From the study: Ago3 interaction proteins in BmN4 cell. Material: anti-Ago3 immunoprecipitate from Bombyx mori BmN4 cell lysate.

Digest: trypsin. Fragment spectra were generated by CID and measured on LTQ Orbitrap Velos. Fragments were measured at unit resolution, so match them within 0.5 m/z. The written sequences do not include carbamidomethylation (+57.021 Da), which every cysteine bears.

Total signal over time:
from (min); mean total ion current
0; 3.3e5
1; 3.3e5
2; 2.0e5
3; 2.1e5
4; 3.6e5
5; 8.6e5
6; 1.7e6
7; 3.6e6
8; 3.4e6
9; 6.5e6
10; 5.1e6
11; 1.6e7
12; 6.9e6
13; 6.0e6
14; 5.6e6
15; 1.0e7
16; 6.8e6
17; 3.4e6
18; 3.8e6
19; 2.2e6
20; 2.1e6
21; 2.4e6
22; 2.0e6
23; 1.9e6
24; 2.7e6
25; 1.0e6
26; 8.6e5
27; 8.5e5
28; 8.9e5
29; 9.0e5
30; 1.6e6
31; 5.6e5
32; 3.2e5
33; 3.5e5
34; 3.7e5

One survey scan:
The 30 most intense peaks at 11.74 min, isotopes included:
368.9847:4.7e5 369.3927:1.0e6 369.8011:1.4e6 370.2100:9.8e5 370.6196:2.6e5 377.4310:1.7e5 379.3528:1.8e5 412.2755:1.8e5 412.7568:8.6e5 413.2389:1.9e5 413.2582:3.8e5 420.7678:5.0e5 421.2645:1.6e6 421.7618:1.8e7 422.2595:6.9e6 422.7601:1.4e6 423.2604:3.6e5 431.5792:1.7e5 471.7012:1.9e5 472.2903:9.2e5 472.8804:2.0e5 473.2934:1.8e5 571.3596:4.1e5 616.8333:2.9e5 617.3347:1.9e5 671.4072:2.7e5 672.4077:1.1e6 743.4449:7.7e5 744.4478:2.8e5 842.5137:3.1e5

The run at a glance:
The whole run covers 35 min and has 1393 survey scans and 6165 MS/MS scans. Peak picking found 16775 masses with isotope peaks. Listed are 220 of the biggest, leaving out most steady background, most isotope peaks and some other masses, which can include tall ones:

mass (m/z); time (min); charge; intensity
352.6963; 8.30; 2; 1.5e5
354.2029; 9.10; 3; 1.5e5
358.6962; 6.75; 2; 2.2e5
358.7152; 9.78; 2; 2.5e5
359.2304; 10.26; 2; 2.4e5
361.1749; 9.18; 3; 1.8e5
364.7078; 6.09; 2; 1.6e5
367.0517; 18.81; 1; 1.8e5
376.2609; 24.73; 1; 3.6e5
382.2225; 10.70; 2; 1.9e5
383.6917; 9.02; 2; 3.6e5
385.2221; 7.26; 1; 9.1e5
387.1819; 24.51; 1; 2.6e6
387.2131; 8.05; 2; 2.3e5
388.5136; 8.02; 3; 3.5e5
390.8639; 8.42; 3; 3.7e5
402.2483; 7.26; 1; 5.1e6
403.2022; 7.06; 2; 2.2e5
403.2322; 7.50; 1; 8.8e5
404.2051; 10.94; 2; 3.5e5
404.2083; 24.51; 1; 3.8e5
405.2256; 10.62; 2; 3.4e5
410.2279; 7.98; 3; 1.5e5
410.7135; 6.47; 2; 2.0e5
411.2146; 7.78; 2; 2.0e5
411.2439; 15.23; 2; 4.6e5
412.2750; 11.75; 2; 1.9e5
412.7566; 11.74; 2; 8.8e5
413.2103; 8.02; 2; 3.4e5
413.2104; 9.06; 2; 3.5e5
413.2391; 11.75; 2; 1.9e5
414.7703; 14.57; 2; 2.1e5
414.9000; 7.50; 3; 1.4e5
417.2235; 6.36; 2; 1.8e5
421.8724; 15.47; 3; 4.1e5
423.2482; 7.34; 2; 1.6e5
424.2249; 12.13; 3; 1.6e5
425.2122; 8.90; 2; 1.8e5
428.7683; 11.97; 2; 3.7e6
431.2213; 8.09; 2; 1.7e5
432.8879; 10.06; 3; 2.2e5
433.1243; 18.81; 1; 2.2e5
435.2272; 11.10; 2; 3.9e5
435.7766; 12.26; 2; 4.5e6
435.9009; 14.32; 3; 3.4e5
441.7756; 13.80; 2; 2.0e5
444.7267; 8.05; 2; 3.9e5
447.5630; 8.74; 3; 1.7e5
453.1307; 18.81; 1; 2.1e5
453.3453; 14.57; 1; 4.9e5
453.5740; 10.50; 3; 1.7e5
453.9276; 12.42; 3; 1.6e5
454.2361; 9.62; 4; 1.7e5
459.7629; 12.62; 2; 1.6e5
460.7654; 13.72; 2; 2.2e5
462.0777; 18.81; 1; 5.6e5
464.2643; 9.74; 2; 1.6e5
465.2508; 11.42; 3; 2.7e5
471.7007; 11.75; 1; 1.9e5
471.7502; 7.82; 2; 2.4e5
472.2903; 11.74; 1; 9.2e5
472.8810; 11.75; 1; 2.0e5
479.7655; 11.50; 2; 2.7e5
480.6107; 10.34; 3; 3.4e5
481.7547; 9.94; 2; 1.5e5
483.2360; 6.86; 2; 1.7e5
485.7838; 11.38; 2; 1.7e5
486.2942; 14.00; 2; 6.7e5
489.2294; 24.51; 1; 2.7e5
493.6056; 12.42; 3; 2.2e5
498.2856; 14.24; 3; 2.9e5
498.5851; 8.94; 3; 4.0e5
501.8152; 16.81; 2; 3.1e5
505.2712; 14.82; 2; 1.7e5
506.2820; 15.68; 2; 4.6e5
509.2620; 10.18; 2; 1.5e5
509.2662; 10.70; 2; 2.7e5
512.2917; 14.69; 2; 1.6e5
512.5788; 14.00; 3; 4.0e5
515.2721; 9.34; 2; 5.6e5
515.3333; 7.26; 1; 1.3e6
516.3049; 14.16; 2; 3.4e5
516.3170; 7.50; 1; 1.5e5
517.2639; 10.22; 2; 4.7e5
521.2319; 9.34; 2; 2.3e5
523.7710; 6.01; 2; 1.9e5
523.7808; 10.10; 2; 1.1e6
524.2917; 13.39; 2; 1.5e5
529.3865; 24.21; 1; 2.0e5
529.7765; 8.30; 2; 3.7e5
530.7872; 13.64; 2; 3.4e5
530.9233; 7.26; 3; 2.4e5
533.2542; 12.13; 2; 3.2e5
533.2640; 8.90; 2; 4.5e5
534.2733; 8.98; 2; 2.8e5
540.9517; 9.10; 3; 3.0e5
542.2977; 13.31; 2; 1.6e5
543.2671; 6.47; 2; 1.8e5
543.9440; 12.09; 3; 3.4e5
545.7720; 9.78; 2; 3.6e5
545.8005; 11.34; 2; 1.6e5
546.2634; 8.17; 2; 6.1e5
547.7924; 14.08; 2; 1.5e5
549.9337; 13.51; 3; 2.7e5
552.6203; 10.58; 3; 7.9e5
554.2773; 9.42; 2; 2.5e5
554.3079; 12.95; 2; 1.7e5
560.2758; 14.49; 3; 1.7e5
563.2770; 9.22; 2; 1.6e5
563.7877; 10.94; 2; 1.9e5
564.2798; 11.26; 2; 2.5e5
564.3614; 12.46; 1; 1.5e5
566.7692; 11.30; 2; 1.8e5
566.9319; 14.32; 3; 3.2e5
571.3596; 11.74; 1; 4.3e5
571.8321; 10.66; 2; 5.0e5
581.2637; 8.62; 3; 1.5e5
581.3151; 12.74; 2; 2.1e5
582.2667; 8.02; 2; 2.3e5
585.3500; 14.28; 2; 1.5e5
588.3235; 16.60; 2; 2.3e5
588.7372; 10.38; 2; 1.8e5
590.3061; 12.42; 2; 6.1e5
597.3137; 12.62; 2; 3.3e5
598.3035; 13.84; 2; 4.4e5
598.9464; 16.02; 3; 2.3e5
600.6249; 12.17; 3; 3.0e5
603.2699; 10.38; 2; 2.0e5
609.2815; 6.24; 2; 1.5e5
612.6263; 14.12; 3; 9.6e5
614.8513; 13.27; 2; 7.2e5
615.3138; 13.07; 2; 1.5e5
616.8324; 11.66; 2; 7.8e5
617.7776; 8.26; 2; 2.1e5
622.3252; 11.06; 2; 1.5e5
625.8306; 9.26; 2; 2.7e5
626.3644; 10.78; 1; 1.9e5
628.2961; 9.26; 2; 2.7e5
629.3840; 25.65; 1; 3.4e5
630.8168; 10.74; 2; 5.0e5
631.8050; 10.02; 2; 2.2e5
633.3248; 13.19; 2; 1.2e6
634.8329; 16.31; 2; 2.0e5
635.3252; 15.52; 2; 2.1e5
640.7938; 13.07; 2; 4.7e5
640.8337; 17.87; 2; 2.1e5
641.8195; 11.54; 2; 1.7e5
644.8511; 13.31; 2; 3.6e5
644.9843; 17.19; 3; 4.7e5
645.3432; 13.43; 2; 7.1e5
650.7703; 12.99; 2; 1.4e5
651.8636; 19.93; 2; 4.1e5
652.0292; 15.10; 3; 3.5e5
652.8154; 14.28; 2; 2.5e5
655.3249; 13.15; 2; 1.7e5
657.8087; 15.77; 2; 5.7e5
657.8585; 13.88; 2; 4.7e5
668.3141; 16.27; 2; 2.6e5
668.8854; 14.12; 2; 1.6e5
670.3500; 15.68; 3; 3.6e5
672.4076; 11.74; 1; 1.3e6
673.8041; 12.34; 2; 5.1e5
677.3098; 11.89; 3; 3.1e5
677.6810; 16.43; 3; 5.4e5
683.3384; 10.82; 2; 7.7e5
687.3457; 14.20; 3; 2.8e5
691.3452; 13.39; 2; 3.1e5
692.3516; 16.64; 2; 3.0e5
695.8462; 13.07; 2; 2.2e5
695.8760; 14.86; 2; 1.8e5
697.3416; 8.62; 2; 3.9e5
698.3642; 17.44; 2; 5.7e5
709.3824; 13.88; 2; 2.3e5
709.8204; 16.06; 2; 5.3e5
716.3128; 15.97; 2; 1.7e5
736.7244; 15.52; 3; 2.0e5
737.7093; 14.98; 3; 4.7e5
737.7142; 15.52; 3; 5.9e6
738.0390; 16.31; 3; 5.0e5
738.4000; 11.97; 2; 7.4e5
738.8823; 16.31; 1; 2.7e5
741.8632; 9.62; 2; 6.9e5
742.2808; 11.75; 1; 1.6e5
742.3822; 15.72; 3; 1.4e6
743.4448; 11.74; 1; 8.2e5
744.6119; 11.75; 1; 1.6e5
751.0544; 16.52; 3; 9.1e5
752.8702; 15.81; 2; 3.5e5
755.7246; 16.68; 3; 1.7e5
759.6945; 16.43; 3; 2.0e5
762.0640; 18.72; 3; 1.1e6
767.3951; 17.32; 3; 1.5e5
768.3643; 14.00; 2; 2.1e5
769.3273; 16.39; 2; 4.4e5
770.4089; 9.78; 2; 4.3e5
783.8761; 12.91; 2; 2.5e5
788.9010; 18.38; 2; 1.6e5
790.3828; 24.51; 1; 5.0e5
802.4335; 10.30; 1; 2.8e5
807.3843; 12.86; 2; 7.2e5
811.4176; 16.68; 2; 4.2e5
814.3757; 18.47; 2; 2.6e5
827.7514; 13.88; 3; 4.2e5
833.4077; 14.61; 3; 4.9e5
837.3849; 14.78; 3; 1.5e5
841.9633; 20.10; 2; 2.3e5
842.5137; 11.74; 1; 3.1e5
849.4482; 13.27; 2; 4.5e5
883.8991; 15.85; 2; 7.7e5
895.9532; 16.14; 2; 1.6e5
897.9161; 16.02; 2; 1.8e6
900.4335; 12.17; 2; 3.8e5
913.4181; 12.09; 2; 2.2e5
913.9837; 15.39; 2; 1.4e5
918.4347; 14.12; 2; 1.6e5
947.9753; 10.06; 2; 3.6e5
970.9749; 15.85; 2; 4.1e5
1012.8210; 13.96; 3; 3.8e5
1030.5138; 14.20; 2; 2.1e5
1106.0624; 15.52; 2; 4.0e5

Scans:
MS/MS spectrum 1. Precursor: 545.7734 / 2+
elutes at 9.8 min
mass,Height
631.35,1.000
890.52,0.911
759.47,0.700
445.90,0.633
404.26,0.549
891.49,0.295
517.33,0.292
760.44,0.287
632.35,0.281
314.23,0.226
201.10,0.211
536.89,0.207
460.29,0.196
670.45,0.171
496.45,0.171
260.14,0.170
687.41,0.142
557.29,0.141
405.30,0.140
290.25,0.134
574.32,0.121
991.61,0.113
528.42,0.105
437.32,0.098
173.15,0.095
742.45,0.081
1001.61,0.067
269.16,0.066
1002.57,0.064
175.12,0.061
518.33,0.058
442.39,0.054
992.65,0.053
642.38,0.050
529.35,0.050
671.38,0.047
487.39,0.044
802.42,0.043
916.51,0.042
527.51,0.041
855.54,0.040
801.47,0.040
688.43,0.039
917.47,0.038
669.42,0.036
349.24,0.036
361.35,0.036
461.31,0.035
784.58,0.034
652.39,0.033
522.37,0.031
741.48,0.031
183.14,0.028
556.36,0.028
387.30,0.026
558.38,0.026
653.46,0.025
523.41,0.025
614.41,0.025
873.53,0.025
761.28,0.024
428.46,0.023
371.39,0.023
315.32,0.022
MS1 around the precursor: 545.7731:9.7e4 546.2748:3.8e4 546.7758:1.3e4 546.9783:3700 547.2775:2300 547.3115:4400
Assigned peaks:
ion	m/z
y1	175.12
y2	290.25
y3	404.26
y4	517.33
y5	631.35
y6	759.47
y7	890.52
y7++	445.90
y8	991.61
y8++	496.45
b2	201.10
b4	460.29
b5	574.32
b6	687.41
b7	801.47
b8	916.51
y3-NH3	387.30
y5-NH3	614.41
y6-H2O	741.48
y6-NH3	742.45
y7-NH3	873.53
b2-H2O	183.14
b3-H2O	314.23
b5-H2O	556.36
b5-NH3	557.29
b6-H2O	669.42
b6-NH3	670.45
a2	173.15
prec-H2O++	536.89
y3 iso1	405.30
b4 iso1	461.31
y4 iso1	518.33
b5-NH3 iso1	558.38
y5 iso1	632.35
b6-NH3 iso1	671.38
b6 iso1	688.43
y6 iso1	760.44
y7 iso1	891.49
y8 iso1	992.65
Candidate: VTMQNLNDR
Posterior probability: 99%

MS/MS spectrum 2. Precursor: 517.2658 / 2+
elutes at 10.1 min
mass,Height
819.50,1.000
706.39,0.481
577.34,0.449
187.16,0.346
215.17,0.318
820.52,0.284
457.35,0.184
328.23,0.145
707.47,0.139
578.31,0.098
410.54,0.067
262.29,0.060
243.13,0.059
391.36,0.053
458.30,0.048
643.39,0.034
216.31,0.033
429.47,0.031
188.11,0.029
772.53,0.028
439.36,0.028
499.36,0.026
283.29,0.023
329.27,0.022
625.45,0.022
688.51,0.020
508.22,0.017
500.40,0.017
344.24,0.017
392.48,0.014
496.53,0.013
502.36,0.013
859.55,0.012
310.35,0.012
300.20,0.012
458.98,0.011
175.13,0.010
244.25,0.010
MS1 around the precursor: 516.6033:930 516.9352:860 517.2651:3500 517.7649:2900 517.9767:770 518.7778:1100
Assigned peaks:
ion	m/z
y2	262.29
y3	391.36
y5	577.34
y6	706.39
y7	819.50
y7++	410.54
b2	215.17
b3	328.23
b4	457.35
b6	643.39
b7	772.53
b4-H2O	439.36
b6-H2O	625.45
a2	187.16
y3 iso1	392.48
b4 iso1	458.30
y5 iso1	578.31
y6 iso1	707.47
y7 iso1	820.52
Candidate: TLLEGEESR
Posterior probability: 99%

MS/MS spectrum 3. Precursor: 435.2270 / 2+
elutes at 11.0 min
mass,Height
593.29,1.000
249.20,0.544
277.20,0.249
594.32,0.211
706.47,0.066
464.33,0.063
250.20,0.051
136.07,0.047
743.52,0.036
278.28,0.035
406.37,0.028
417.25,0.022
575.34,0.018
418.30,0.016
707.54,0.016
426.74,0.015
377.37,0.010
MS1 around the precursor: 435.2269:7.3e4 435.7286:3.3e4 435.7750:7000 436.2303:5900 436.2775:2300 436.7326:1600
Assigned peaks:
ion	m/z
y2	278.28
y3	377.37
y4	464.33
y5	593.29
y6	706.47
b2	277.20
b3	406.37
a2	249.20
y5 iso1	594.32
y6 iso1	707.54
Candidate: YIESVMK
Posterior probability: 99%

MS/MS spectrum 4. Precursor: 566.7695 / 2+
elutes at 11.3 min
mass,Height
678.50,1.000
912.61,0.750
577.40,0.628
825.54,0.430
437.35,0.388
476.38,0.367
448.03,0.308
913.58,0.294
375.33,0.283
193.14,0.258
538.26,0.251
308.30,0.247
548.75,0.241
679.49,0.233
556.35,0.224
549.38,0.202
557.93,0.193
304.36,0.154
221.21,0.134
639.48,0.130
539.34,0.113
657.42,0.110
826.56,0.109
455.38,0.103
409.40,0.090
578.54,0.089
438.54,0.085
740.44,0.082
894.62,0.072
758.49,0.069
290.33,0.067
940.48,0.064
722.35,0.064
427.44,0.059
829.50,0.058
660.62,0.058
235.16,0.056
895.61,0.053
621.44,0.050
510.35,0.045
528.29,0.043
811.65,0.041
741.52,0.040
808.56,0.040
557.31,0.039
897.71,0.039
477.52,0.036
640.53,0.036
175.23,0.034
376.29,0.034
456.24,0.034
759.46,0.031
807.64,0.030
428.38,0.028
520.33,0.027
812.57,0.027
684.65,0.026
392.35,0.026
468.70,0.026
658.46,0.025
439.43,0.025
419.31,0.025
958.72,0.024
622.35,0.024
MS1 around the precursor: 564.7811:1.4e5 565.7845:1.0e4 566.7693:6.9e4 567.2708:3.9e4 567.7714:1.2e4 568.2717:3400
Assigned peaks:
ion	m/z
y1	175.23
y2	304.36
y3	375.33
y4	476.38
y5	577.40
y6	678.50
y7	825.54
y8	912.61
b2	221.21
b3	308.30
b4	455.38
b5	556.35
b6	657.42
b7	758.49
b8	829.50
y7-NH3	808.56
y8-H2O	894.62
y8-H2O++	448.03
b3-H2O	290.33
b4-H2O	437.35
b6-H2O	639.48
b7-H2O	740.44
b9-H2O	940.48
a2	193.14
b5-H2O or y9++	538.26
prec-H2O++	557.93
y3 iso1	376.29
b4-H2O iso1	438.54
b4 iso1	456.24
y4 iso1	477.52
b5 iso1	557.31
y5 iso1	578.54
b6-H2O iso1	640.53
b6 iso1	658.46
y6 iso1	679.49
b7-H2O iso1	741.52
b7 iso1	759.46
y7 iso1	826.56
y8 iso1	913.58
Candidate: GYSFTTTAER
Posterior probability: 99%

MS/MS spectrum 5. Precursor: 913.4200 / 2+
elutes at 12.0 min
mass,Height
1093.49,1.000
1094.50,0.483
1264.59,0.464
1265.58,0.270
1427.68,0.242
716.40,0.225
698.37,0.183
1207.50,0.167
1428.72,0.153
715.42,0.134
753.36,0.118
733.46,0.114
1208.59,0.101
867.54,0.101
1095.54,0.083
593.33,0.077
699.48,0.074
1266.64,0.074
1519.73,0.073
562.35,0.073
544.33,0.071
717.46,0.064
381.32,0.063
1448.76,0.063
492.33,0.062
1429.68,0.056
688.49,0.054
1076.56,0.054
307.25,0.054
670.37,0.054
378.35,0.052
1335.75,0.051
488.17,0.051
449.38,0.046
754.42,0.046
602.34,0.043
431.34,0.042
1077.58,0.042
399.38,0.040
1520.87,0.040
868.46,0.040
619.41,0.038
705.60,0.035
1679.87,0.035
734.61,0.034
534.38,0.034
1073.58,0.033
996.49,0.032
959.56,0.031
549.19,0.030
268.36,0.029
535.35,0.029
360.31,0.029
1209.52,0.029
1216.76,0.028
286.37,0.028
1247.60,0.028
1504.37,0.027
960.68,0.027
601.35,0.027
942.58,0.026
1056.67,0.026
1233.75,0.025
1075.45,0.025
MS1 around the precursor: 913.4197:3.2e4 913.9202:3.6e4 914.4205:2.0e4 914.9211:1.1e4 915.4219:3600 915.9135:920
Assigned peaks:
ion	m/z
y2	307.25
y3	378.35
y4	492.33
y5	593.33
y6	753.36
y7	867.54
y8	996.49
y9	1093.49
y10	1207.50
y11	1264.59
y12	1427.68
b3	286.37
b4	399.38
b5	562.35
b6	619.41
b7	733.46
b9	959.56
b10	1073.58
b11	1233.75
b13	1448.76
b14	1519.73
b15	1679.87
y3-H2O	360.31
y9-H2O	1075.45
y9-NH3	1076.56
y11-NH3	1247.60
b3-H2O	268.36
b4-H2O	381.32
b5-H2O	544.33
b6-H2O	601.35
b6-NH3	602.34
b7-H2O	715.42
b7-NH3	716.40
b9-NH3	942.58
b10-NH3	1056.67
a5	534.38
b7-NH3 iso1	717.46
b7 iso1	734.61
y6 iso1	754.42
y7 iso1	868.46
y9-NH3 iso1	1077.58
y9 iso1	1094.50
y10 iso1	1208.59
y11 iso1	1265.58
y12 iso1	1428.72
b14 iso1	1520.87
Candidate: AITIYGNPENCTNACK
Posterior probability: 99%

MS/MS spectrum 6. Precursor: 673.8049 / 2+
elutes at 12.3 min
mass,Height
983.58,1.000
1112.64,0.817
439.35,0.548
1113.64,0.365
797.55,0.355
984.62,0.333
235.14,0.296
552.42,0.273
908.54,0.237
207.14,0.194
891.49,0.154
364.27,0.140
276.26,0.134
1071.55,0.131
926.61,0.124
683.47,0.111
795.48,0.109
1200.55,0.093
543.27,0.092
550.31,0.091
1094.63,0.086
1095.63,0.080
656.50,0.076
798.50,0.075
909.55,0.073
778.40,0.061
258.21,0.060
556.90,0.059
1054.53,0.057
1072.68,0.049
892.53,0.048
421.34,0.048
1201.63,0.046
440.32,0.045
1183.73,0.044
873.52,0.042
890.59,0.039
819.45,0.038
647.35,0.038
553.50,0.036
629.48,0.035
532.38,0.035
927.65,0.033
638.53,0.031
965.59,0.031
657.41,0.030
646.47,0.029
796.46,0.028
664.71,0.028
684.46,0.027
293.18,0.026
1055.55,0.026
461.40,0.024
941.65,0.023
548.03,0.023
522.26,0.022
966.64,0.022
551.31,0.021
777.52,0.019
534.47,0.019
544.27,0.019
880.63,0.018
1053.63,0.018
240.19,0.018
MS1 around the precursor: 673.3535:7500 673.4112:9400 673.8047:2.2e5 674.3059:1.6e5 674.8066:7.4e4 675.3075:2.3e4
Assigned peaks:
ion	m/z
y2	276.26
y3	439.35
y4	552.42
y5	683.47
y6	797.55
y7	926.61
y8	983.58
y9	1112.64
y9++	556.90
y10++	638.53
b2	235.14
b3	364.27
b5	550.31
b7	795.48
b8	908.54
b9	1071.55
b10	1200.55
y2-H2O	258.21
y4-H2O	534.47
y8-H2O	965.59
y9-H2O	1094.63
b5-H2O	532.38
b6-H2O	646.47
b6-NH3	647.35
b7-NH3	778.40
b8-H2O	890.59
b8-NH3	891.49
b9-H2O	1053.63
b9-NH3	1054.53
a2	207.14
y3 iso1	440.32
b5 iso1	551.31
y4 iso1	553.50
y5 iso1	684.46
b7 iso1	796.46
y6 iso1	798.50
b8-NH3 iso1	892.53
y7 iso1	927.65
y8 iso1	984.62
b9-NH3 iso1	1055.55
b9 iso1	1072.68
y9 iso1	1113.64
b10 iso1	1201.63
Candidate: AYEGENMLYEK
Posterior probability: 99%

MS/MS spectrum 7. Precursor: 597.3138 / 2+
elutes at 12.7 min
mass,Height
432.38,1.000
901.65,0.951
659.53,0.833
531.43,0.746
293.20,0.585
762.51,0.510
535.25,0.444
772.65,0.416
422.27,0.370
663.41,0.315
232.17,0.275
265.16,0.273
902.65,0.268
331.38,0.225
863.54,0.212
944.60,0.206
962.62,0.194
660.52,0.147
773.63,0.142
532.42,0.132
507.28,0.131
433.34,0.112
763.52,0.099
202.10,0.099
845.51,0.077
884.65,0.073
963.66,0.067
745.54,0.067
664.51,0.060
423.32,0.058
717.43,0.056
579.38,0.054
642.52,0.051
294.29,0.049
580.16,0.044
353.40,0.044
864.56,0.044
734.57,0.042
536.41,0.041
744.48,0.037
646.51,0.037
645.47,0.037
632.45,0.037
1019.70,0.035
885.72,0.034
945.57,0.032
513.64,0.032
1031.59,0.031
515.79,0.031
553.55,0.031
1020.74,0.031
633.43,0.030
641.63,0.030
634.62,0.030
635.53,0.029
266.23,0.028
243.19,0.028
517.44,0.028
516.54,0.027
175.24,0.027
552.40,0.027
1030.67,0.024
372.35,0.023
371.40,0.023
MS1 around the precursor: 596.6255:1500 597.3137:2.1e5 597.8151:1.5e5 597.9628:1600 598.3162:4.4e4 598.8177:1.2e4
Assigned peaks:
ion	m/z
y1	175.24
y2	232.17
y3	331.38
y4	432.38
y5	531.43
y6	659.53
y7	772.65
y8	901.65
y9	1030.67
b2	293.20
b3	422.27
b4	535.25
b5	663.41
b6	762.51
b7	863.54
b8	962.62
b9	1019.70
y6-NH3	642.52
y8-NH3	884.65
b4-H2O	517.44
b5-H2O	645.47
b6-H2O	744.48
b6-NH3	745.54
b7-H2O	845.51
b8-H2O	944.60
a2	265.16
a4	507.28
b3 iso1	423.32
y4 iso1	433.34
y5 iso1	532.42
b4 iso1	536.41
y6 iso1	660.52
b5 iso1	664.51
b6 iso1	763.52
y7 iso1	773.63
b7 iso1	864.56
y8-NH3 iso1	885.72
y8 iso1	902.65
b8 iso1	963.66
Candidate: YEELQVTVGR
Posterior probability: 99%

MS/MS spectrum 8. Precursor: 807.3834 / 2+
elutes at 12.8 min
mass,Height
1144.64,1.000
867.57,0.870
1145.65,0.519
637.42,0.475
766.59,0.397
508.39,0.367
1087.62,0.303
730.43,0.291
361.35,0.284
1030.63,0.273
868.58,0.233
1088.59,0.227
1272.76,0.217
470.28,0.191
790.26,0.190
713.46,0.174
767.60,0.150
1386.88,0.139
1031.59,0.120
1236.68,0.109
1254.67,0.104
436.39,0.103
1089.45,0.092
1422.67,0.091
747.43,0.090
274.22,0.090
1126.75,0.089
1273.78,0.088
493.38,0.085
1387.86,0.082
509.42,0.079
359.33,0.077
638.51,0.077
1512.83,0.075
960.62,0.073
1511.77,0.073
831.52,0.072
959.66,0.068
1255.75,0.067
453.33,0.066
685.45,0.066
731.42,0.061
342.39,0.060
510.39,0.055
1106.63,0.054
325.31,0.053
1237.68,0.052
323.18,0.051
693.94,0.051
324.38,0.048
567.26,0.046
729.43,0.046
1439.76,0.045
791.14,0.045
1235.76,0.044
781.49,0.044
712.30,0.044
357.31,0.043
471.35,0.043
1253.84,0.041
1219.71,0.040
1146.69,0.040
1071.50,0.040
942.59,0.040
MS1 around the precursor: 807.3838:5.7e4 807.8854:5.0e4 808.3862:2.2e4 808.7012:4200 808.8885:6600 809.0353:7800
Assigned peaks:
ion	m/z
y2	274.22
y3	361.35
y4	508.39
y5	637.42
y6	766.59
y7	867.57
y8	1030.63
y9	1087.62
y10	1144.64
y11	1272.76
y12	1386.88
y12++	693.94
b3	342.39
b4	470.28
b7	747.43
b10	1106.63
b13	1439.76
y11-H2O	1254.67
b3-NH3	325.31
b4-NH3	453.33
b6-NH3	567.26
b7-H2O	729.43
b7-NH3	730.43
b8-NH3	831.52
b9-H2O	959.66
b9-NH3	960.62
b11-H2O	1235.76
b11-NH3	1236.68
b13-NH3	1422.67
b4 iso1	471.35
y5 iso1	638.51
b7-NH3 iso1	731.42
y6 iso1	767.60
y7 iso1	868.58
y8 iso1	1031.59
y10 iso1	1145.65
b11-NH3 iso1	1237.68
y11 iso1	1273.78
y12 iso1	1387.86
Candidate: INNQGGYTEEFSVR
Posterior probability: 99%

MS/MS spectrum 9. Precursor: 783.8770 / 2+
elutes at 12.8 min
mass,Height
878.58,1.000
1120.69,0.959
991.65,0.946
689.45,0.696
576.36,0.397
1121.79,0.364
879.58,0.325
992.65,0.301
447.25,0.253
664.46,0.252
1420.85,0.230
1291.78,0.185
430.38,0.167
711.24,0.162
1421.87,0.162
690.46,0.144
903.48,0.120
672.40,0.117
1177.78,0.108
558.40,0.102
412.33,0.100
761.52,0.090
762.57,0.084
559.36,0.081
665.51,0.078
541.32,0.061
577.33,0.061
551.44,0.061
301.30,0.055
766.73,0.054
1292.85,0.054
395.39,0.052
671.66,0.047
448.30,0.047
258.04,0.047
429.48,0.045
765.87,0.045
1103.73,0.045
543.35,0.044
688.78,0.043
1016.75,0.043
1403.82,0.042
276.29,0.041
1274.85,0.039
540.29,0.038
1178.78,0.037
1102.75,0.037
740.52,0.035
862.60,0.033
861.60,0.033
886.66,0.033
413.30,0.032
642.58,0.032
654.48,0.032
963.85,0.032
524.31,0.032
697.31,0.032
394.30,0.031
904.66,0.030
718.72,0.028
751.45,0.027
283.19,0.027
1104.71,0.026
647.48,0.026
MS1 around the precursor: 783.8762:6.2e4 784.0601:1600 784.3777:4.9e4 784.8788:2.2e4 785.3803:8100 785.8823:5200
Assigned peaks:
ion	m/z
y2	276.29
y4	447.25
y5	576.36
y6	689.45
y8	903.48
y9	1016.75
b5	551.44
b6	664.46
b8	878.58
b9	991.65
b10	1120.69
b11	1177.78
b12	1291.78
b13	1420.85
b13++	711.24
y4-NH3	430.38
y5-H2O	558.40
y6-NH3	672.40
b6-NH3	647.48
b7-H2O	761.52
b8-NH3	861.60
b10-H2O	1102.75
b10-NH3	1103.73
b12-NH3	1274.85
b13-NH3	1403.82
a7	751.45
y4 iso1	448.30
y5 iso1	577.33
b6 iso1	665.51
y6 iso1	690.46
b8 iso1	879.58
y8 iso1	904.66
b9 iso1	992.65
b10-NH3 iso1	1104.71
b10 iso1	1121.79
b11 iso1	1178.78
b12 iso1	1292.85
b13 iso1	1421.87
Candidate: LGEHNIDVLEGNEQ
Posterior probability: 99%

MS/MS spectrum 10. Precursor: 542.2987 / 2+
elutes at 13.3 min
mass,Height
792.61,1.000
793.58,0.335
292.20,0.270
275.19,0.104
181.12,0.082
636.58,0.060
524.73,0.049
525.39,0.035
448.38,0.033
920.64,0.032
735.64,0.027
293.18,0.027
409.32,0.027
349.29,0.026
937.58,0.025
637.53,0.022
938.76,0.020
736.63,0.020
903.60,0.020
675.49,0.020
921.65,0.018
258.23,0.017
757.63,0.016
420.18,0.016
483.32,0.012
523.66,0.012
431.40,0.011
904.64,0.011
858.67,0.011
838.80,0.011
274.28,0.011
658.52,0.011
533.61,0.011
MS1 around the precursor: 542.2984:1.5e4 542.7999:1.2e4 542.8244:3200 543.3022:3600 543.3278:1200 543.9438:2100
Assigned peaks:
ion	m/z
y3	409.32
y5	636.58
y6	735.64
y7	792.61
b2	292.20
b3	349.29
b4	448.38
b6	675.49
b8	937.58
b2-NH3	275.19
y5 iso1	637.53
y7 iso1	793.58
Candidate: YQGVNLYVK
Posterior probability: 99%

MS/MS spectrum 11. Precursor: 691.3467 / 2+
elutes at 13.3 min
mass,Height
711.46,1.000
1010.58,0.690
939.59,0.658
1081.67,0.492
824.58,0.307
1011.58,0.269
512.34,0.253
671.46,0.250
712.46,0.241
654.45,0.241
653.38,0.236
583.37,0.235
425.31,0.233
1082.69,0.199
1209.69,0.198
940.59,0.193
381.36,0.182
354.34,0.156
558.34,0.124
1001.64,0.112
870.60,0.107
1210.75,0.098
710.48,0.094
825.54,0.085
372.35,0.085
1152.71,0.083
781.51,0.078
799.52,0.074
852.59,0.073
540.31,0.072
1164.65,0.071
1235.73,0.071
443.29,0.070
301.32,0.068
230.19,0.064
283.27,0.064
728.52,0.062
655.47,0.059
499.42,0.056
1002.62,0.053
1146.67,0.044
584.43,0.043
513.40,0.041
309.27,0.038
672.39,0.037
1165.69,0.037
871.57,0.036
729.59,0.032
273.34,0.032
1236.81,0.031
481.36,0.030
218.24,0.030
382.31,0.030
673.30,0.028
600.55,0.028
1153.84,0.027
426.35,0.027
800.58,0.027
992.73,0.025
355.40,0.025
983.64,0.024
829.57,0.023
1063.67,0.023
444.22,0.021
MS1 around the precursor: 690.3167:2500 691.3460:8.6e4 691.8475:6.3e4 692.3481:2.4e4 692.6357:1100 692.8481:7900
Assigned peaks:
ion	m/z
y2	218.24
y3	381.36
y4	512.34
y5	583.37
y6	654.45
y7	711.46
y8	824.58
y9	939.59
y10	1010.58
y11	1081.67
y12	1152.71
y13	1209.69
b3	230.19
b4	301.32
b5	372.35
b6	443.29
b7	558.34
b8	671.46
b9	728.52
b10	799.52
b11	870.60
b12	1001.64
b13	1164.65
b14	1235.73
y10-H2O	992.73
y11-H2O	1063.67
b4-H2O	283.27
b5-H2O	354.34
b6-H2O	425.31
b7-H2O	540.31
b8-H2O	653.38
b9-H2O	710.48
b10-H2O	781.51
b11-H2O	852.59
b12-H2O	983.64
b13-H2O	1146.67
a4	273.34
b5-H2O iso1	355.40
y3 iso1	382.31
b6 iso1	444.22
y4 iso1	513.40
y5 iso1	584.43
y6 iso1	655.47
b8 iso1	672.39
y7 iso1	712.46
b9 iso1	729.59
b10 iso1	800.58
y8 iso1	825.54
b11 iso1	871.57
y9 iso1	940.59
b12 iso1	1002.62
y10 iso1	1011.58
y11 iso1	1082.69
y12 iso1	1153.84
b13 iso1	1165.69
y13 iso1	1210.75
b14 iso1	1236.81
Candidate: TAGAAADLGAAMYAK
Posterior probability: 99%

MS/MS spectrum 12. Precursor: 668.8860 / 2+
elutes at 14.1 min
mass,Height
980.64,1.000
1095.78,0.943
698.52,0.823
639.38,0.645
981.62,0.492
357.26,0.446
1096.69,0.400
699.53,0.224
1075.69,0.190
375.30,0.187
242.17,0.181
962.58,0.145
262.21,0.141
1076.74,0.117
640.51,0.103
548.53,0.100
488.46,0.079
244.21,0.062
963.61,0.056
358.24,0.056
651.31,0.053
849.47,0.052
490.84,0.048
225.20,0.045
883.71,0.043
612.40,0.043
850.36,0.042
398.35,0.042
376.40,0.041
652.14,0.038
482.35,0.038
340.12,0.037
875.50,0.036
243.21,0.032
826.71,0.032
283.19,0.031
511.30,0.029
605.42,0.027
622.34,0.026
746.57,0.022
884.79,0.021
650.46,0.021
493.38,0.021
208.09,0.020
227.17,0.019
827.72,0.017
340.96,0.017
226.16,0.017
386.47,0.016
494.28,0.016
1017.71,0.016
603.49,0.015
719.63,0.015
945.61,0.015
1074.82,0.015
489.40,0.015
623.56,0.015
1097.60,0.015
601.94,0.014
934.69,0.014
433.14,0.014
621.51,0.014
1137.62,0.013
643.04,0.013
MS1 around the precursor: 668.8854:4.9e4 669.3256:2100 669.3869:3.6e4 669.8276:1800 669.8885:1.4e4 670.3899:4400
Assigned peaks:
ion	m/z
y2	262.21
y3	375.30
y4	488.46
y6	698.52
y7	826.71
y8	883.71
y9	980.64
y9++	490.84
y10	1095.78
y10++	548.53
y11++	612.40
b2	242.17
b3	357.26
b5	511.30
b6	639.38
b8	849.47
b9	962.58
b10	1075.69
y2-H2O	244.21
b2-NH3	225.20
b3-NH3	340.12
b5-H2O	493.38
b6-NH3	622.34
y3 iso1	376.40
y4 iso1	489.40
b6 iso1	640.51
y6 iso1	699.53
y7 iso1	827.72
y8 iso1	884.79
y9 iso1	981.62
b10 iso1	1076.74
y10 iso1	1096.69
Candidate: IQDPGQPLLISR
Posterior probability: 99%

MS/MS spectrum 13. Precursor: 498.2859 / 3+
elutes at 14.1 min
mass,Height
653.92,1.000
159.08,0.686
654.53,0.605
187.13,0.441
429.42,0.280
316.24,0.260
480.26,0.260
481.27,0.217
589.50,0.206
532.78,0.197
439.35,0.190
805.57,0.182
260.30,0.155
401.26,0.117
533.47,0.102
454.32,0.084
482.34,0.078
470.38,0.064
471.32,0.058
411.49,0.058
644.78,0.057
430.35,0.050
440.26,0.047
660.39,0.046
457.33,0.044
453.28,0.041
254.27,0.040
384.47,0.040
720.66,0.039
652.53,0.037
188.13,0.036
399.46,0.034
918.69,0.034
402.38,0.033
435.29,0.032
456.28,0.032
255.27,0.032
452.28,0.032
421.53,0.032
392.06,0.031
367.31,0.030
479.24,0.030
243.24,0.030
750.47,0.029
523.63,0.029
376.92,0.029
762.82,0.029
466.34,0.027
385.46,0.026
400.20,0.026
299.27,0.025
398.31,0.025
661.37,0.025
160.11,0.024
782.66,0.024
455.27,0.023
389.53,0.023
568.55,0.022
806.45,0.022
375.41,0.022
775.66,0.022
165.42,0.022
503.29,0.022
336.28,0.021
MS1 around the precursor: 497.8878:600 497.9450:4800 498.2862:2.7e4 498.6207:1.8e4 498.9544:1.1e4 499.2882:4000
Assigned peaks:
ion	m/z
y2	260.30
y9++	532.78
y10++	589.50
y11++	653.92
b2	187.13
b3	316.24
b4	429.42
a2	159.08
a4	401.26
b4 iso1	430.35
Candidate: SVEIPEVPRPEIK
Posterior probability: 98%

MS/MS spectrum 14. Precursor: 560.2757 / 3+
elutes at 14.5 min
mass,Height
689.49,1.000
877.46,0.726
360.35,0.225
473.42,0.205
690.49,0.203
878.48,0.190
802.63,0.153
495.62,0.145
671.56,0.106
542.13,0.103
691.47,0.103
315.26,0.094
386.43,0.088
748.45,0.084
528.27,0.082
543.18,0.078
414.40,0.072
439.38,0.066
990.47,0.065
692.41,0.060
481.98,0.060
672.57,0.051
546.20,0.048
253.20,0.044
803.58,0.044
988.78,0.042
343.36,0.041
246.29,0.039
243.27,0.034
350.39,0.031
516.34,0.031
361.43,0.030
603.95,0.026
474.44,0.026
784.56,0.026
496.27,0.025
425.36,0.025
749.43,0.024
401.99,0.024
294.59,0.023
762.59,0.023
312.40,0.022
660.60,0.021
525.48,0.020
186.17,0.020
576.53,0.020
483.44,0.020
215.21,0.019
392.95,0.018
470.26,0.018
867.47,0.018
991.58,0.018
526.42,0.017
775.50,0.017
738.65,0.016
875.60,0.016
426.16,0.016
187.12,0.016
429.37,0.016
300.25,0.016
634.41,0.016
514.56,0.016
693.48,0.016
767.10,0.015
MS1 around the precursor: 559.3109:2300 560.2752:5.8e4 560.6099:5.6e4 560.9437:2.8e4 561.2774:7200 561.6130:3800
Assigned peaks:
ion	m/z
y2	246.29
y3	360.35
y4	473.42
y6	689.49
y7	802.63
y7++	401.99
y9	988.78
b2	253.20
b5	528.27
b7	748.45
b8	877.46
b9	990.47
b11++	603.95
b12++	660.60
y3-NH3	343.36
y6-H2O	671.56
y7-H2O	784.56
y3 iso1	361.43
y4 iso1	474.44
y6-H2O iso1	672.57
y6 iso1	690.49
b7 iso1	749.43
y7 iso1	803.58
b8 iso1	878.48
b9 iso1	991.58
Candidate: DHFGAYGEIESINVK
Posterior probability: 99%

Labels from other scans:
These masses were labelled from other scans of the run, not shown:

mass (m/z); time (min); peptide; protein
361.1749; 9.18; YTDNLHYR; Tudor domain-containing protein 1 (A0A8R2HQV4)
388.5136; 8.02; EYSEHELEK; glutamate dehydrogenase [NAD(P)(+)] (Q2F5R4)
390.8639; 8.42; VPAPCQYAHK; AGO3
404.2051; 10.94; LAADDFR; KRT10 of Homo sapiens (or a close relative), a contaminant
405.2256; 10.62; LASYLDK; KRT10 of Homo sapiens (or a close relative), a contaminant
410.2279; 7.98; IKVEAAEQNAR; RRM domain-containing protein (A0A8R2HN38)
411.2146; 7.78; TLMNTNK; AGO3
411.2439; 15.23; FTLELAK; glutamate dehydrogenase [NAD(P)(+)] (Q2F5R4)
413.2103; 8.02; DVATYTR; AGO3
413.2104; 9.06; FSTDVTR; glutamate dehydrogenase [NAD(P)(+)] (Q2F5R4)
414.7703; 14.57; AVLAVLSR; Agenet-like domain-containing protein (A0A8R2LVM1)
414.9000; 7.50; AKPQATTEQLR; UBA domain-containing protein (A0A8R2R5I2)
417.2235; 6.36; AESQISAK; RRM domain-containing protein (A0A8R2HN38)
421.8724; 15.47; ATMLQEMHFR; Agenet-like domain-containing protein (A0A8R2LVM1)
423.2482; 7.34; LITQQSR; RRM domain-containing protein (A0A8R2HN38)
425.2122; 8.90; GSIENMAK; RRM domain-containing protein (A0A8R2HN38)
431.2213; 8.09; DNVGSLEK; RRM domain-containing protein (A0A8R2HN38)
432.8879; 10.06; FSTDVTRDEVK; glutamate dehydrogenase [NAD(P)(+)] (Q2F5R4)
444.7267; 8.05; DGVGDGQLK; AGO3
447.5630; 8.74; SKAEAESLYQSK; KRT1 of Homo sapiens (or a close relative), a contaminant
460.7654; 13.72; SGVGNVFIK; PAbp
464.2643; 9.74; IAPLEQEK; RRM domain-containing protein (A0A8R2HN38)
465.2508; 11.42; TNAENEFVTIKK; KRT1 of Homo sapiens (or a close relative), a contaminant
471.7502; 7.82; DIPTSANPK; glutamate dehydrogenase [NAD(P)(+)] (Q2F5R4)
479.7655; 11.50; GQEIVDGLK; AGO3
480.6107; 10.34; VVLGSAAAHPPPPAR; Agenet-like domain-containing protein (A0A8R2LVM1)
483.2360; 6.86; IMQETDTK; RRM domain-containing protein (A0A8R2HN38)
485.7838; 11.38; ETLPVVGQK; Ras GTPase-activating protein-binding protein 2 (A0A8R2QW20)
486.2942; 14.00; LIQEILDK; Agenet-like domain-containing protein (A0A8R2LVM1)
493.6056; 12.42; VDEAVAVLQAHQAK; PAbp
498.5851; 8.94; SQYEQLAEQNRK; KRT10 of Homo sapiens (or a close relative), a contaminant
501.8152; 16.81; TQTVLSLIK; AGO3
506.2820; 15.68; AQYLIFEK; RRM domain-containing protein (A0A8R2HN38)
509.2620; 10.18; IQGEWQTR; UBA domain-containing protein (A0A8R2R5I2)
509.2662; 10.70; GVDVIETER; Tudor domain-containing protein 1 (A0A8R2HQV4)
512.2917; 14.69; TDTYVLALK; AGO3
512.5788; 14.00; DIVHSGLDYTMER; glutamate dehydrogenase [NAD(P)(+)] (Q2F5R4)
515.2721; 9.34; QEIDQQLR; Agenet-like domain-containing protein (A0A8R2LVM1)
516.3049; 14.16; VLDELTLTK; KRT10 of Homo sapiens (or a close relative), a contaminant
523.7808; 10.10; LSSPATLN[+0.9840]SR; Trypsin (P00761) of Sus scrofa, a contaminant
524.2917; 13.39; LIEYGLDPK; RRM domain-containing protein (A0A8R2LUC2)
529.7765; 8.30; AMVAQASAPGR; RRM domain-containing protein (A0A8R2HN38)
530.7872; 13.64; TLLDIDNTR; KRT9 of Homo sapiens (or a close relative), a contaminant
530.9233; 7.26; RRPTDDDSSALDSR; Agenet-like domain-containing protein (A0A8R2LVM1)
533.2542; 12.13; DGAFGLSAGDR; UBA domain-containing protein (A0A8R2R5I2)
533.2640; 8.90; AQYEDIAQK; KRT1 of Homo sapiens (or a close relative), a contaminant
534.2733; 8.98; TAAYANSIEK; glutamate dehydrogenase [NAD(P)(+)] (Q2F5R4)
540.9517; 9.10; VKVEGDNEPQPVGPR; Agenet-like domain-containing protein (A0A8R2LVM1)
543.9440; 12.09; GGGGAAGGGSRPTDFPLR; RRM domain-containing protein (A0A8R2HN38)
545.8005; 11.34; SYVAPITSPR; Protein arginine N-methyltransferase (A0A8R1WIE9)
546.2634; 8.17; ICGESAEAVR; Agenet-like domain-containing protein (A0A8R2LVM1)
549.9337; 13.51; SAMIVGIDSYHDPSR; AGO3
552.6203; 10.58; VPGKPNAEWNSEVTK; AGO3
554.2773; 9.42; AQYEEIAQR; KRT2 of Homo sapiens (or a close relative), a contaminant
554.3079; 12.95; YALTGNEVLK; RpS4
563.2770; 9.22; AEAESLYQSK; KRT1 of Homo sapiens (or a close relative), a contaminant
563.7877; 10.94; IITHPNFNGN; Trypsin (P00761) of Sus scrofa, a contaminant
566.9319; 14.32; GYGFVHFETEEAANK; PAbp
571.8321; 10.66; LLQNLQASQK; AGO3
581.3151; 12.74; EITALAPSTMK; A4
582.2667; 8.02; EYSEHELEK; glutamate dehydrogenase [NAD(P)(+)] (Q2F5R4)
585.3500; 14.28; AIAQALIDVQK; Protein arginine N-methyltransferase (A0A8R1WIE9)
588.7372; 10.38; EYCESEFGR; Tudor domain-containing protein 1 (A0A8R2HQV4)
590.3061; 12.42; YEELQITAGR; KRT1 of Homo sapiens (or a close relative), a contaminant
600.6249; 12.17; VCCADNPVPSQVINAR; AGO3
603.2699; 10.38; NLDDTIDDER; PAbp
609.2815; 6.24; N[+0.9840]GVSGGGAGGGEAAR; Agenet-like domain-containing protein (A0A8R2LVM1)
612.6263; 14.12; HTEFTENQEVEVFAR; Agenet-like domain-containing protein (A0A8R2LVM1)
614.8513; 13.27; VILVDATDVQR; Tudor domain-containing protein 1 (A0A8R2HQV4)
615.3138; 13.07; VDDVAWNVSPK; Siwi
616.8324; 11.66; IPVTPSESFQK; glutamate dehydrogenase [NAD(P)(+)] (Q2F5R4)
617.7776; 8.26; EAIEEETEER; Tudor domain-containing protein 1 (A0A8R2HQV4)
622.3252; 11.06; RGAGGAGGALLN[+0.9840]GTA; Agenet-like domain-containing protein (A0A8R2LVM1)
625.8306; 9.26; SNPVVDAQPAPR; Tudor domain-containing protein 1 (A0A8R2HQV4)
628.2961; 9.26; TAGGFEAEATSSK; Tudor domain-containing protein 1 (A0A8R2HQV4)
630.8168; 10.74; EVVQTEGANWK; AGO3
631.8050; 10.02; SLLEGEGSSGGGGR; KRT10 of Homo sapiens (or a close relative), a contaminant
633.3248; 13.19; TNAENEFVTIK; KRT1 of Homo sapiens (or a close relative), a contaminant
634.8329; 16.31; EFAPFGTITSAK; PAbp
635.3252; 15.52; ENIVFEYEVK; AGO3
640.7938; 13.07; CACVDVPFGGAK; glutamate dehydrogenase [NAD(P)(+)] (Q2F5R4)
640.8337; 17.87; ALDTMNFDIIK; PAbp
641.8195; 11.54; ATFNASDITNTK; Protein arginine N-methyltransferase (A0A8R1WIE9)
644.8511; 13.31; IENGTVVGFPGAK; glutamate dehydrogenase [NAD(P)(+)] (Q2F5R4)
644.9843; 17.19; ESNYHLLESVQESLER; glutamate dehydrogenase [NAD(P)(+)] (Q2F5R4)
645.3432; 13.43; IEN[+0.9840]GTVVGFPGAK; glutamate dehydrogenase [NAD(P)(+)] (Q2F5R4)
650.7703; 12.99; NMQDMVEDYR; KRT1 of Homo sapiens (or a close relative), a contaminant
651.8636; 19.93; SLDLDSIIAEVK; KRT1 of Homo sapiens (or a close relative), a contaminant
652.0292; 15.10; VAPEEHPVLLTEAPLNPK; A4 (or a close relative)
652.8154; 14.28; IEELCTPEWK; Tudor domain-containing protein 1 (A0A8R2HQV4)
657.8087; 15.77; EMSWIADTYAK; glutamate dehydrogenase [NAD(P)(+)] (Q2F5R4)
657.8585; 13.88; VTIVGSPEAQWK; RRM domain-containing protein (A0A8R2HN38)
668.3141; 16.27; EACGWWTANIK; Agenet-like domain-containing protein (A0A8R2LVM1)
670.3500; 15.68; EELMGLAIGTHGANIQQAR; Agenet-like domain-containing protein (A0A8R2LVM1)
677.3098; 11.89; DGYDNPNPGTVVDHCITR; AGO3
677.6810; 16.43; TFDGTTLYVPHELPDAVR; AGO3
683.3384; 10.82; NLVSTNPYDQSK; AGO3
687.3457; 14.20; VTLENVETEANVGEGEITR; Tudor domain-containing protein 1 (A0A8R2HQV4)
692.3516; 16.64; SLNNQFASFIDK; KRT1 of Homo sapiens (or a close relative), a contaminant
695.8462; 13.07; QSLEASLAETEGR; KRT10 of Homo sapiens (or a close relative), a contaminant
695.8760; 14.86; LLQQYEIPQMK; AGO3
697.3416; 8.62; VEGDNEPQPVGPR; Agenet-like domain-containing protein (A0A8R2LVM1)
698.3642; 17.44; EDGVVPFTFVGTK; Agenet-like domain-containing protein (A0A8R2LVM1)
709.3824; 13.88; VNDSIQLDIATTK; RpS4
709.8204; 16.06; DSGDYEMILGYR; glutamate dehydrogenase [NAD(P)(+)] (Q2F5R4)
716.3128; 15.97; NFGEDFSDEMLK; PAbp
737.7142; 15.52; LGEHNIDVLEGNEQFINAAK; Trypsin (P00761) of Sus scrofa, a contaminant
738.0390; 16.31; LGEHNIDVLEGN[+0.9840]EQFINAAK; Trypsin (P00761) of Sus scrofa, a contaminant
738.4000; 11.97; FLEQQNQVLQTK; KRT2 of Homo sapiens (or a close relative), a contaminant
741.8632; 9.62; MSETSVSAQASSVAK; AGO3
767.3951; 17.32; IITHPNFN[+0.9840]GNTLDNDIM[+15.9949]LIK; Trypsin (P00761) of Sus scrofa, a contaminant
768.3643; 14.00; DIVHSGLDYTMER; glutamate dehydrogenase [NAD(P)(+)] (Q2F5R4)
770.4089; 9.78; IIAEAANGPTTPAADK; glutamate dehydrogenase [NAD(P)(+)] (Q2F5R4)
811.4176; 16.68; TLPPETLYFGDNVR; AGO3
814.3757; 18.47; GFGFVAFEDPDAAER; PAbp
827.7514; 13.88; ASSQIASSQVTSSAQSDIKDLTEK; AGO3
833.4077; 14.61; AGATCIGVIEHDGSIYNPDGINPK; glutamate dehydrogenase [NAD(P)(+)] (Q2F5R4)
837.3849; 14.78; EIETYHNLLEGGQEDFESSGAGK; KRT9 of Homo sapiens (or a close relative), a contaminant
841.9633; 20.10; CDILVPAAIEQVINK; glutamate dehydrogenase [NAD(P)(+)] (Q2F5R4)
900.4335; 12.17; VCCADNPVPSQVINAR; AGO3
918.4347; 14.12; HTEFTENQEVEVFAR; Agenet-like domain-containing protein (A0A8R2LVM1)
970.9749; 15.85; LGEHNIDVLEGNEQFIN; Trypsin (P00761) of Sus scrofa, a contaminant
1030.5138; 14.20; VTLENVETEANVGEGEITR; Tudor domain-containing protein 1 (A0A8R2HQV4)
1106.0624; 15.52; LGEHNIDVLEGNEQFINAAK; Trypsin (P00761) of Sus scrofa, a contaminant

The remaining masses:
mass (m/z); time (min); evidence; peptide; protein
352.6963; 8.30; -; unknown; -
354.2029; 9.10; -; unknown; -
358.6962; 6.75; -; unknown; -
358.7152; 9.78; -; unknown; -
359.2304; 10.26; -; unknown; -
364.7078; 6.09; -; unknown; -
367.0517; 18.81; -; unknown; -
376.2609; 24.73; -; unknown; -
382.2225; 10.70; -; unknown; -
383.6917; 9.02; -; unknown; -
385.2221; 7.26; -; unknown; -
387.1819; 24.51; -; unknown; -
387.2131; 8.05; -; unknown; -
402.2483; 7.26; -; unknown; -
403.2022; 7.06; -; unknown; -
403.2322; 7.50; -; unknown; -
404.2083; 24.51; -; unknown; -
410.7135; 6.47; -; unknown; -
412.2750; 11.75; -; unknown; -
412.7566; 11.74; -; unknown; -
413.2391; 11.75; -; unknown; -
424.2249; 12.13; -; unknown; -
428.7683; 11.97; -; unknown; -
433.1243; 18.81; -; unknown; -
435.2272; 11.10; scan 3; YIESVMK; AGO3
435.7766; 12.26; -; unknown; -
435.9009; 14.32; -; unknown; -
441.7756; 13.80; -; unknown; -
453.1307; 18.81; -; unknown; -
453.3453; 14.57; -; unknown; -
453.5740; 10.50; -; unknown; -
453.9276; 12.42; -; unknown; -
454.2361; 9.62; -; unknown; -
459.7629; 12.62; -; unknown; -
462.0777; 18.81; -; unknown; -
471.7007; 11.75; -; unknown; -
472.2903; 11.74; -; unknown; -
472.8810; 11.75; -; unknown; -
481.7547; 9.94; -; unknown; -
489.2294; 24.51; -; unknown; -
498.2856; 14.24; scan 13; SVEIPEVPRPEIK; Tudor domain-containing protein 1 (A0A8R2HQV4)
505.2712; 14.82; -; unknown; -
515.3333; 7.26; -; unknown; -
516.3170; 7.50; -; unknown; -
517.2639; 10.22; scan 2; TLLEGEESR; KRT1 of Homo sapiens (or a close relative), a contaminant
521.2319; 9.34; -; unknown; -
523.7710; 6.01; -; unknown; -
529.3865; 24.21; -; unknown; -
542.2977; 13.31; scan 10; YQGVNLYVK; PAbp
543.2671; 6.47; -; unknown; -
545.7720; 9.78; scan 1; VTMQNLNDR; KRT10 of Homo sapiens (or a close relative), a contaminant
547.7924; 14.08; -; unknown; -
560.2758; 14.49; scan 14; DHFGAYGEIESINVK; RRM domain-containing protein (A0A8R2C640)
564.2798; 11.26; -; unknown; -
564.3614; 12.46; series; likely an ethoxylated polymer, in a series 44.026 Da apart in neutral mass; -
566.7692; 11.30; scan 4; GYSFTTTAER; A4 (or a close relative)
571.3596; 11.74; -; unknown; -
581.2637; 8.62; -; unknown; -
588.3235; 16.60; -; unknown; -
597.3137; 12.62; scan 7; YEELQVTVGR; KRT2 of Homo sapiens (or a close relative), a contaminant
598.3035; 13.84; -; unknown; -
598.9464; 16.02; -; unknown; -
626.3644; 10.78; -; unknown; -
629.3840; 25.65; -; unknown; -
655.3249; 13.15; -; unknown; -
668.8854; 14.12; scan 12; IQDPGQPLLISR; Siwi
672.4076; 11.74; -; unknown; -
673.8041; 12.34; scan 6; AYEGENMLYEK; glutamate dehydrogenase [NAD(P)(+)] (Q2F5R4)
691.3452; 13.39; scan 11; TAGAAADLGAAMYAK; UBA domain-containing protein (A0A8R2R5I2)
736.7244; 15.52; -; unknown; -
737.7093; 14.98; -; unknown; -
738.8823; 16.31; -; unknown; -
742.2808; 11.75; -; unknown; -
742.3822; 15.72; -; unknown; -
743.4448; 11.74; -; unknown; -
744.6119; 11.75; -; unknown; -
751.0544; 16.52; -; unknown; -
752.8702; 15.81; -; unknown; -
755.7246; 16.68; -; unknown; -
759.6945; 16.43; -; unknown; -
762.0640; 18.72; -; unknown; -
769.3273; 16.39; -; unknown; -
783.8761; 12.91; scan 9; LGEHNIDVLEGNEQ; Trypsin (P00761) of Sus scrofa, a contaminant
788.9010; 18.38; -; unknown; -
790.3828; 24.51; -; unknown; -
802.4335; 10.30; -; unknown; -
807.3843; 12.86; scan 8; INNQGGYTEEFSVR; Agenet-like domain-containing protein (A0A8R2LVM1)
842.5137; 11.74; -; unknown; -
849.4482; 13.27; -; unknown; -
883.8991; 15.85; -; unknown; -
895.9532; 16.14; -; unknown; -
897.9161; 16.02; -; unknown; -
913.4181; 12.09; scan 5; AITIYGNPENCTNACK; RRM domain-containing protein (A0A8R2HN38)
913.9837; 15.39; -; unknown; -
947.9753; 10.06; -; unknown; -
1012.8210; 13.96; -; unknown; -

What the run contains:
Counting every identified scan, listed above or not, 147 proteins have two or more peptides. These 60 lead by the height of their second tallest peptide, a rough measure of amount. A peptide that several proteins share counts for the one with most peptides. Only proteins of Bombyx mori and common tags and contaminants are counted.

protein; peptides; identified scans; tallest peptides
Trypsin (P00761, Sus scrofa), a common contaminant; 20; 67; 2.0e7 6.8e6 5.9e6
Piwi-like protein Ago3 (AGO3, A9ZSZ2); 60; 95; 7.9e5 7.7e5 6.9e5
Agenet-like domain-containing protein (A0A8R2LVM1); 38; 65; 9.6e5 7.2e5 6.7e5
glutamate dehydrogenase [NAD(P)(+)] (692939, Q2F5R4); 37; 62; 7.8e5 7.1e5 5.7e5
Keratin, type II cytoskeletal 1 (KRT1, P04264, Homo sapiens), a common contaminant; 25; 38; 1.2e6 6.1e5 4.7e5
RRM domain-containing protein (A0A8R2HN38); 31; 54; 4.7e5 4.6e5 3.7e5
Keratin, type I cytoskeletal 10 (KRT10, P13645, Homo sapiens), a common contaminant; 31; 43; 6.4e5 4.0e5 3.6e5
Keratin, type II cytoskeletal 2 epidermal (KRT2, P35908, Homo sapiens), a common contaminant; 32; 43; 7.4e5 3.3e5 2.7e5
UBA domain-containing protein (A0A8R2R5I2); 23; 34; 3.2e5 3.1e5 1.5e5
Tudor domain-containing protein 1 (A0A8R2HQV4); 42; 63; 7.2e5 2.9e5 2.8e5
Polyadenylate-binding protein (PAbp, Q0N2S4); 25; 38; 3.2e5 2.6e5 2.2e5
Actin, cytoplasmic A4 (A4, P84183); 12; 24; 3.5e5 2.1e5 1.8e5
Small ribosomal subunit protein eS4 (RpS4, Q5UAP0); 12; 14; 2.3e5 1.7e5 1.0e5
Protein arginine N-methyltransferase (A0A8R1WIE9); 23; 26; 1.7e5 1.6e5 1.5e5
Piwi-like protein Siwi (Siwi, A8D8P8); 37; 42; 1.6e5 1.5e5 1.3e5
Keratin, type I cytoskeletal 9 (KRT9, P35527, Homo sapiens), a common contaminant; 22; 37; 3.4e5 1.5e5 1.2e5
Ras GTPase-activating protein-binding protein 2 (A0A8R2QW20); 13; 19; 1.7e5 1.3e5 1.1e5
RRM domain-containing protein (A0A8R2LUC2); 25; 32; 1.5e5 1.2e5 1.1e5
40S ribosomal protein S3 (RpS3, Q5UAP2); 16; 18; 1.4e5 1.2e5 1.2e5
RRM domain-containing protein (692750, A0A8R2C640); 4; 7; 1.7e5 1.1e5 6.2e4
Small ribosomal subunit protein uS5 (RpS2, Q5UAP3); 10; 10; 1.3e5 9.5e4 6.8e4
Small ribosomal subunit protein uS11 (RpS14, Q5UAM9); 3; 3; 8.3e4 7.2e4 8000
Methylosome protein 50 (A0A8R2AGF2); 17; 20; 8.9e4 7.1e4 4.2e4
Heat shock 70 kDa protein cognate 4 (BmHSC70-4, Q8N0P2); 17; 19; 7.2e4 7.0e4 6.5e4
Delta-aminolevulinic acid dehydratase (692373, A0A8R2G9E3); 23; 26; 1.0e5 6.7e4 6.7e4
BAT2 N-terminal domain-containing protein (A0A8R2R4Q4); 39; 44; 8.3e4 6.5e4 5.5e4
Uncharacterized protein (A0A8R2GC16); 16; 17; 7.2e4 5.9e4 4.0e4
LsmAD domain-containing protein (A0A8R2M2H2); 13; 14; 6.6e4 5.9e4 4.9e4
Large ribosomal subunit protein uL6 (RpL9, Q5UAT1); 8; 10; 9.5e4 5.8e4 4.0e4
Exuperantia (692812, Q2F6A0); 10; 11; 1.1e5 5.7e4 4.6e4
Glycosyl-phosphatidyl-inositol-anchored protein (693083, Q2F695); 8; 9; 7.3e4 5.7e4 4.5e4
Eukaryotic translation initiation factor 4 gamma 3-like (A0A8R2M8Z1); 47; 49; 6.3e4 5.5e4 5.2e4
40S ribosomal protein S8 (RpS8, Q5UAN6); 5; 6; 9.7e4 5.4e4 4.2e4
Small ribosomal subunit protein eS1 (Q64FN2); 9; 12; 5.3e4 5.1e4 4.6e4
GYF domain-containing protein (A0A8R2LXI1); 21; 24; 5.1e4 4.9e4 4.5e4
Large ribosomal subunit protein eL6 (A0A8R2C754); 10; 10; 5.3e4 4.7e4 3.9e4
Small ribosomal subunit protein uS9 (RpS16, Q5UAM6); 8; 8; 4.7e4 4.6e4 4.1e4
Ribosomal protein L11 (RpL11, Q5UAS8); 4; 4; 4.9e4 4.6e4 2.3e4
Exonuclease domain-containing protein (A0A8R1WJG4); 8; 10; 8.7e4 4.5e4 3.8e4
RRM domain-containing protein (100127018, A0A8R2HPR6); 7; 7; 4.1e4 3.9e4 2.4e4
RNA helicase (A0A8R1WKE7); 11; 14; 4.4e4 3.7e4 2.6e4
Small ribosomal subunit protein uS15 (RpS13, Q5UAN0); 4; 4; 3.7e4 3.5e4 2.1e4
Ribosomal protein S15A (RpS15A, Q5UAM7); 4; 4; 5.5e4 3.5e4 1.7e4
RING finger protein 17 (A0A8R2AQT8); 26; 26; 4.1e4 3.3e4 2.3e4
Keratin, type II cytoskeletal 5 (KRT5, P13647, Homo sapiens), a common contaminant; 12; 14; 3.4e4 3.3e4 3.1e4
Ribosomal protein S5 (RpS5, Q5UAN9); 3; 4; 3.9e4 3.3e4 1.5e4
Ribosomal protein L3 (RpL3, Q5UAT8); 11; 11; 4.8e4 3.2e4 3.0e4
Large ribosomal subunit protein uL4 C-terminal domain-containing protein (692659, A0A8R2C6L3); 9; 11; 4.3e4 2.9e4 2.8e4
HTH La-type RNA-binding domain-containing protein (A0A8R2R0S6); 11; 11; 2.8e4 2.7e4 1.4e4
PUM-HD domain-containing protein (A0A8R2R5B7); 7; 7; 7.6e4 2.7e4 1.8e4
60S ribosomal protein L18a (RpL18A, Q5UAS0); 3; 3; 2.7e4 2.7e4 2.2e4
Transcriptional activator protein Pur-beta (A0A8R2HLL2); 8; 8; 2.8e4 2.6e4 2.5e4
Keratin, type I cytoskeletal 14 (KRT14, P02533, Homo sapiens), a common contaminant; 6; 7; 2.8e4 2.6e4 1.6e4
Large ribosomal subunit protein uL1 (RpL10A, Q5UAS9); 5; 5; 3.0e4 2.6e4 1.2e4
PIN domain-containing protein (A0A8R2QVH3); 11; 11; 2.6e4 2.5e4 2.2e4
Small ribosomal subunit protein uS4 (RpS9, Q5UAN5); 7; 8; 3.3e4 2.5e4 2.3e4
60S acidic ribosomal protein P0 (RpP0, Q5UAU1); 7; 9; 2.8e4 2.4e4 2.1e4
RRM domain-containing protein (A0A8R2R432); 6; 6; 3.9e4 2.4e4 2.1e4
40S ribosomal protein S7 (692716, A0A8R2M6H9); 5; 5; 3.4e4 2.4e4 2.3e4
DRBM domain-containing protein (100499495, A0A8R2C8X4); 4; 5; 4.9e4 2.4e4 3700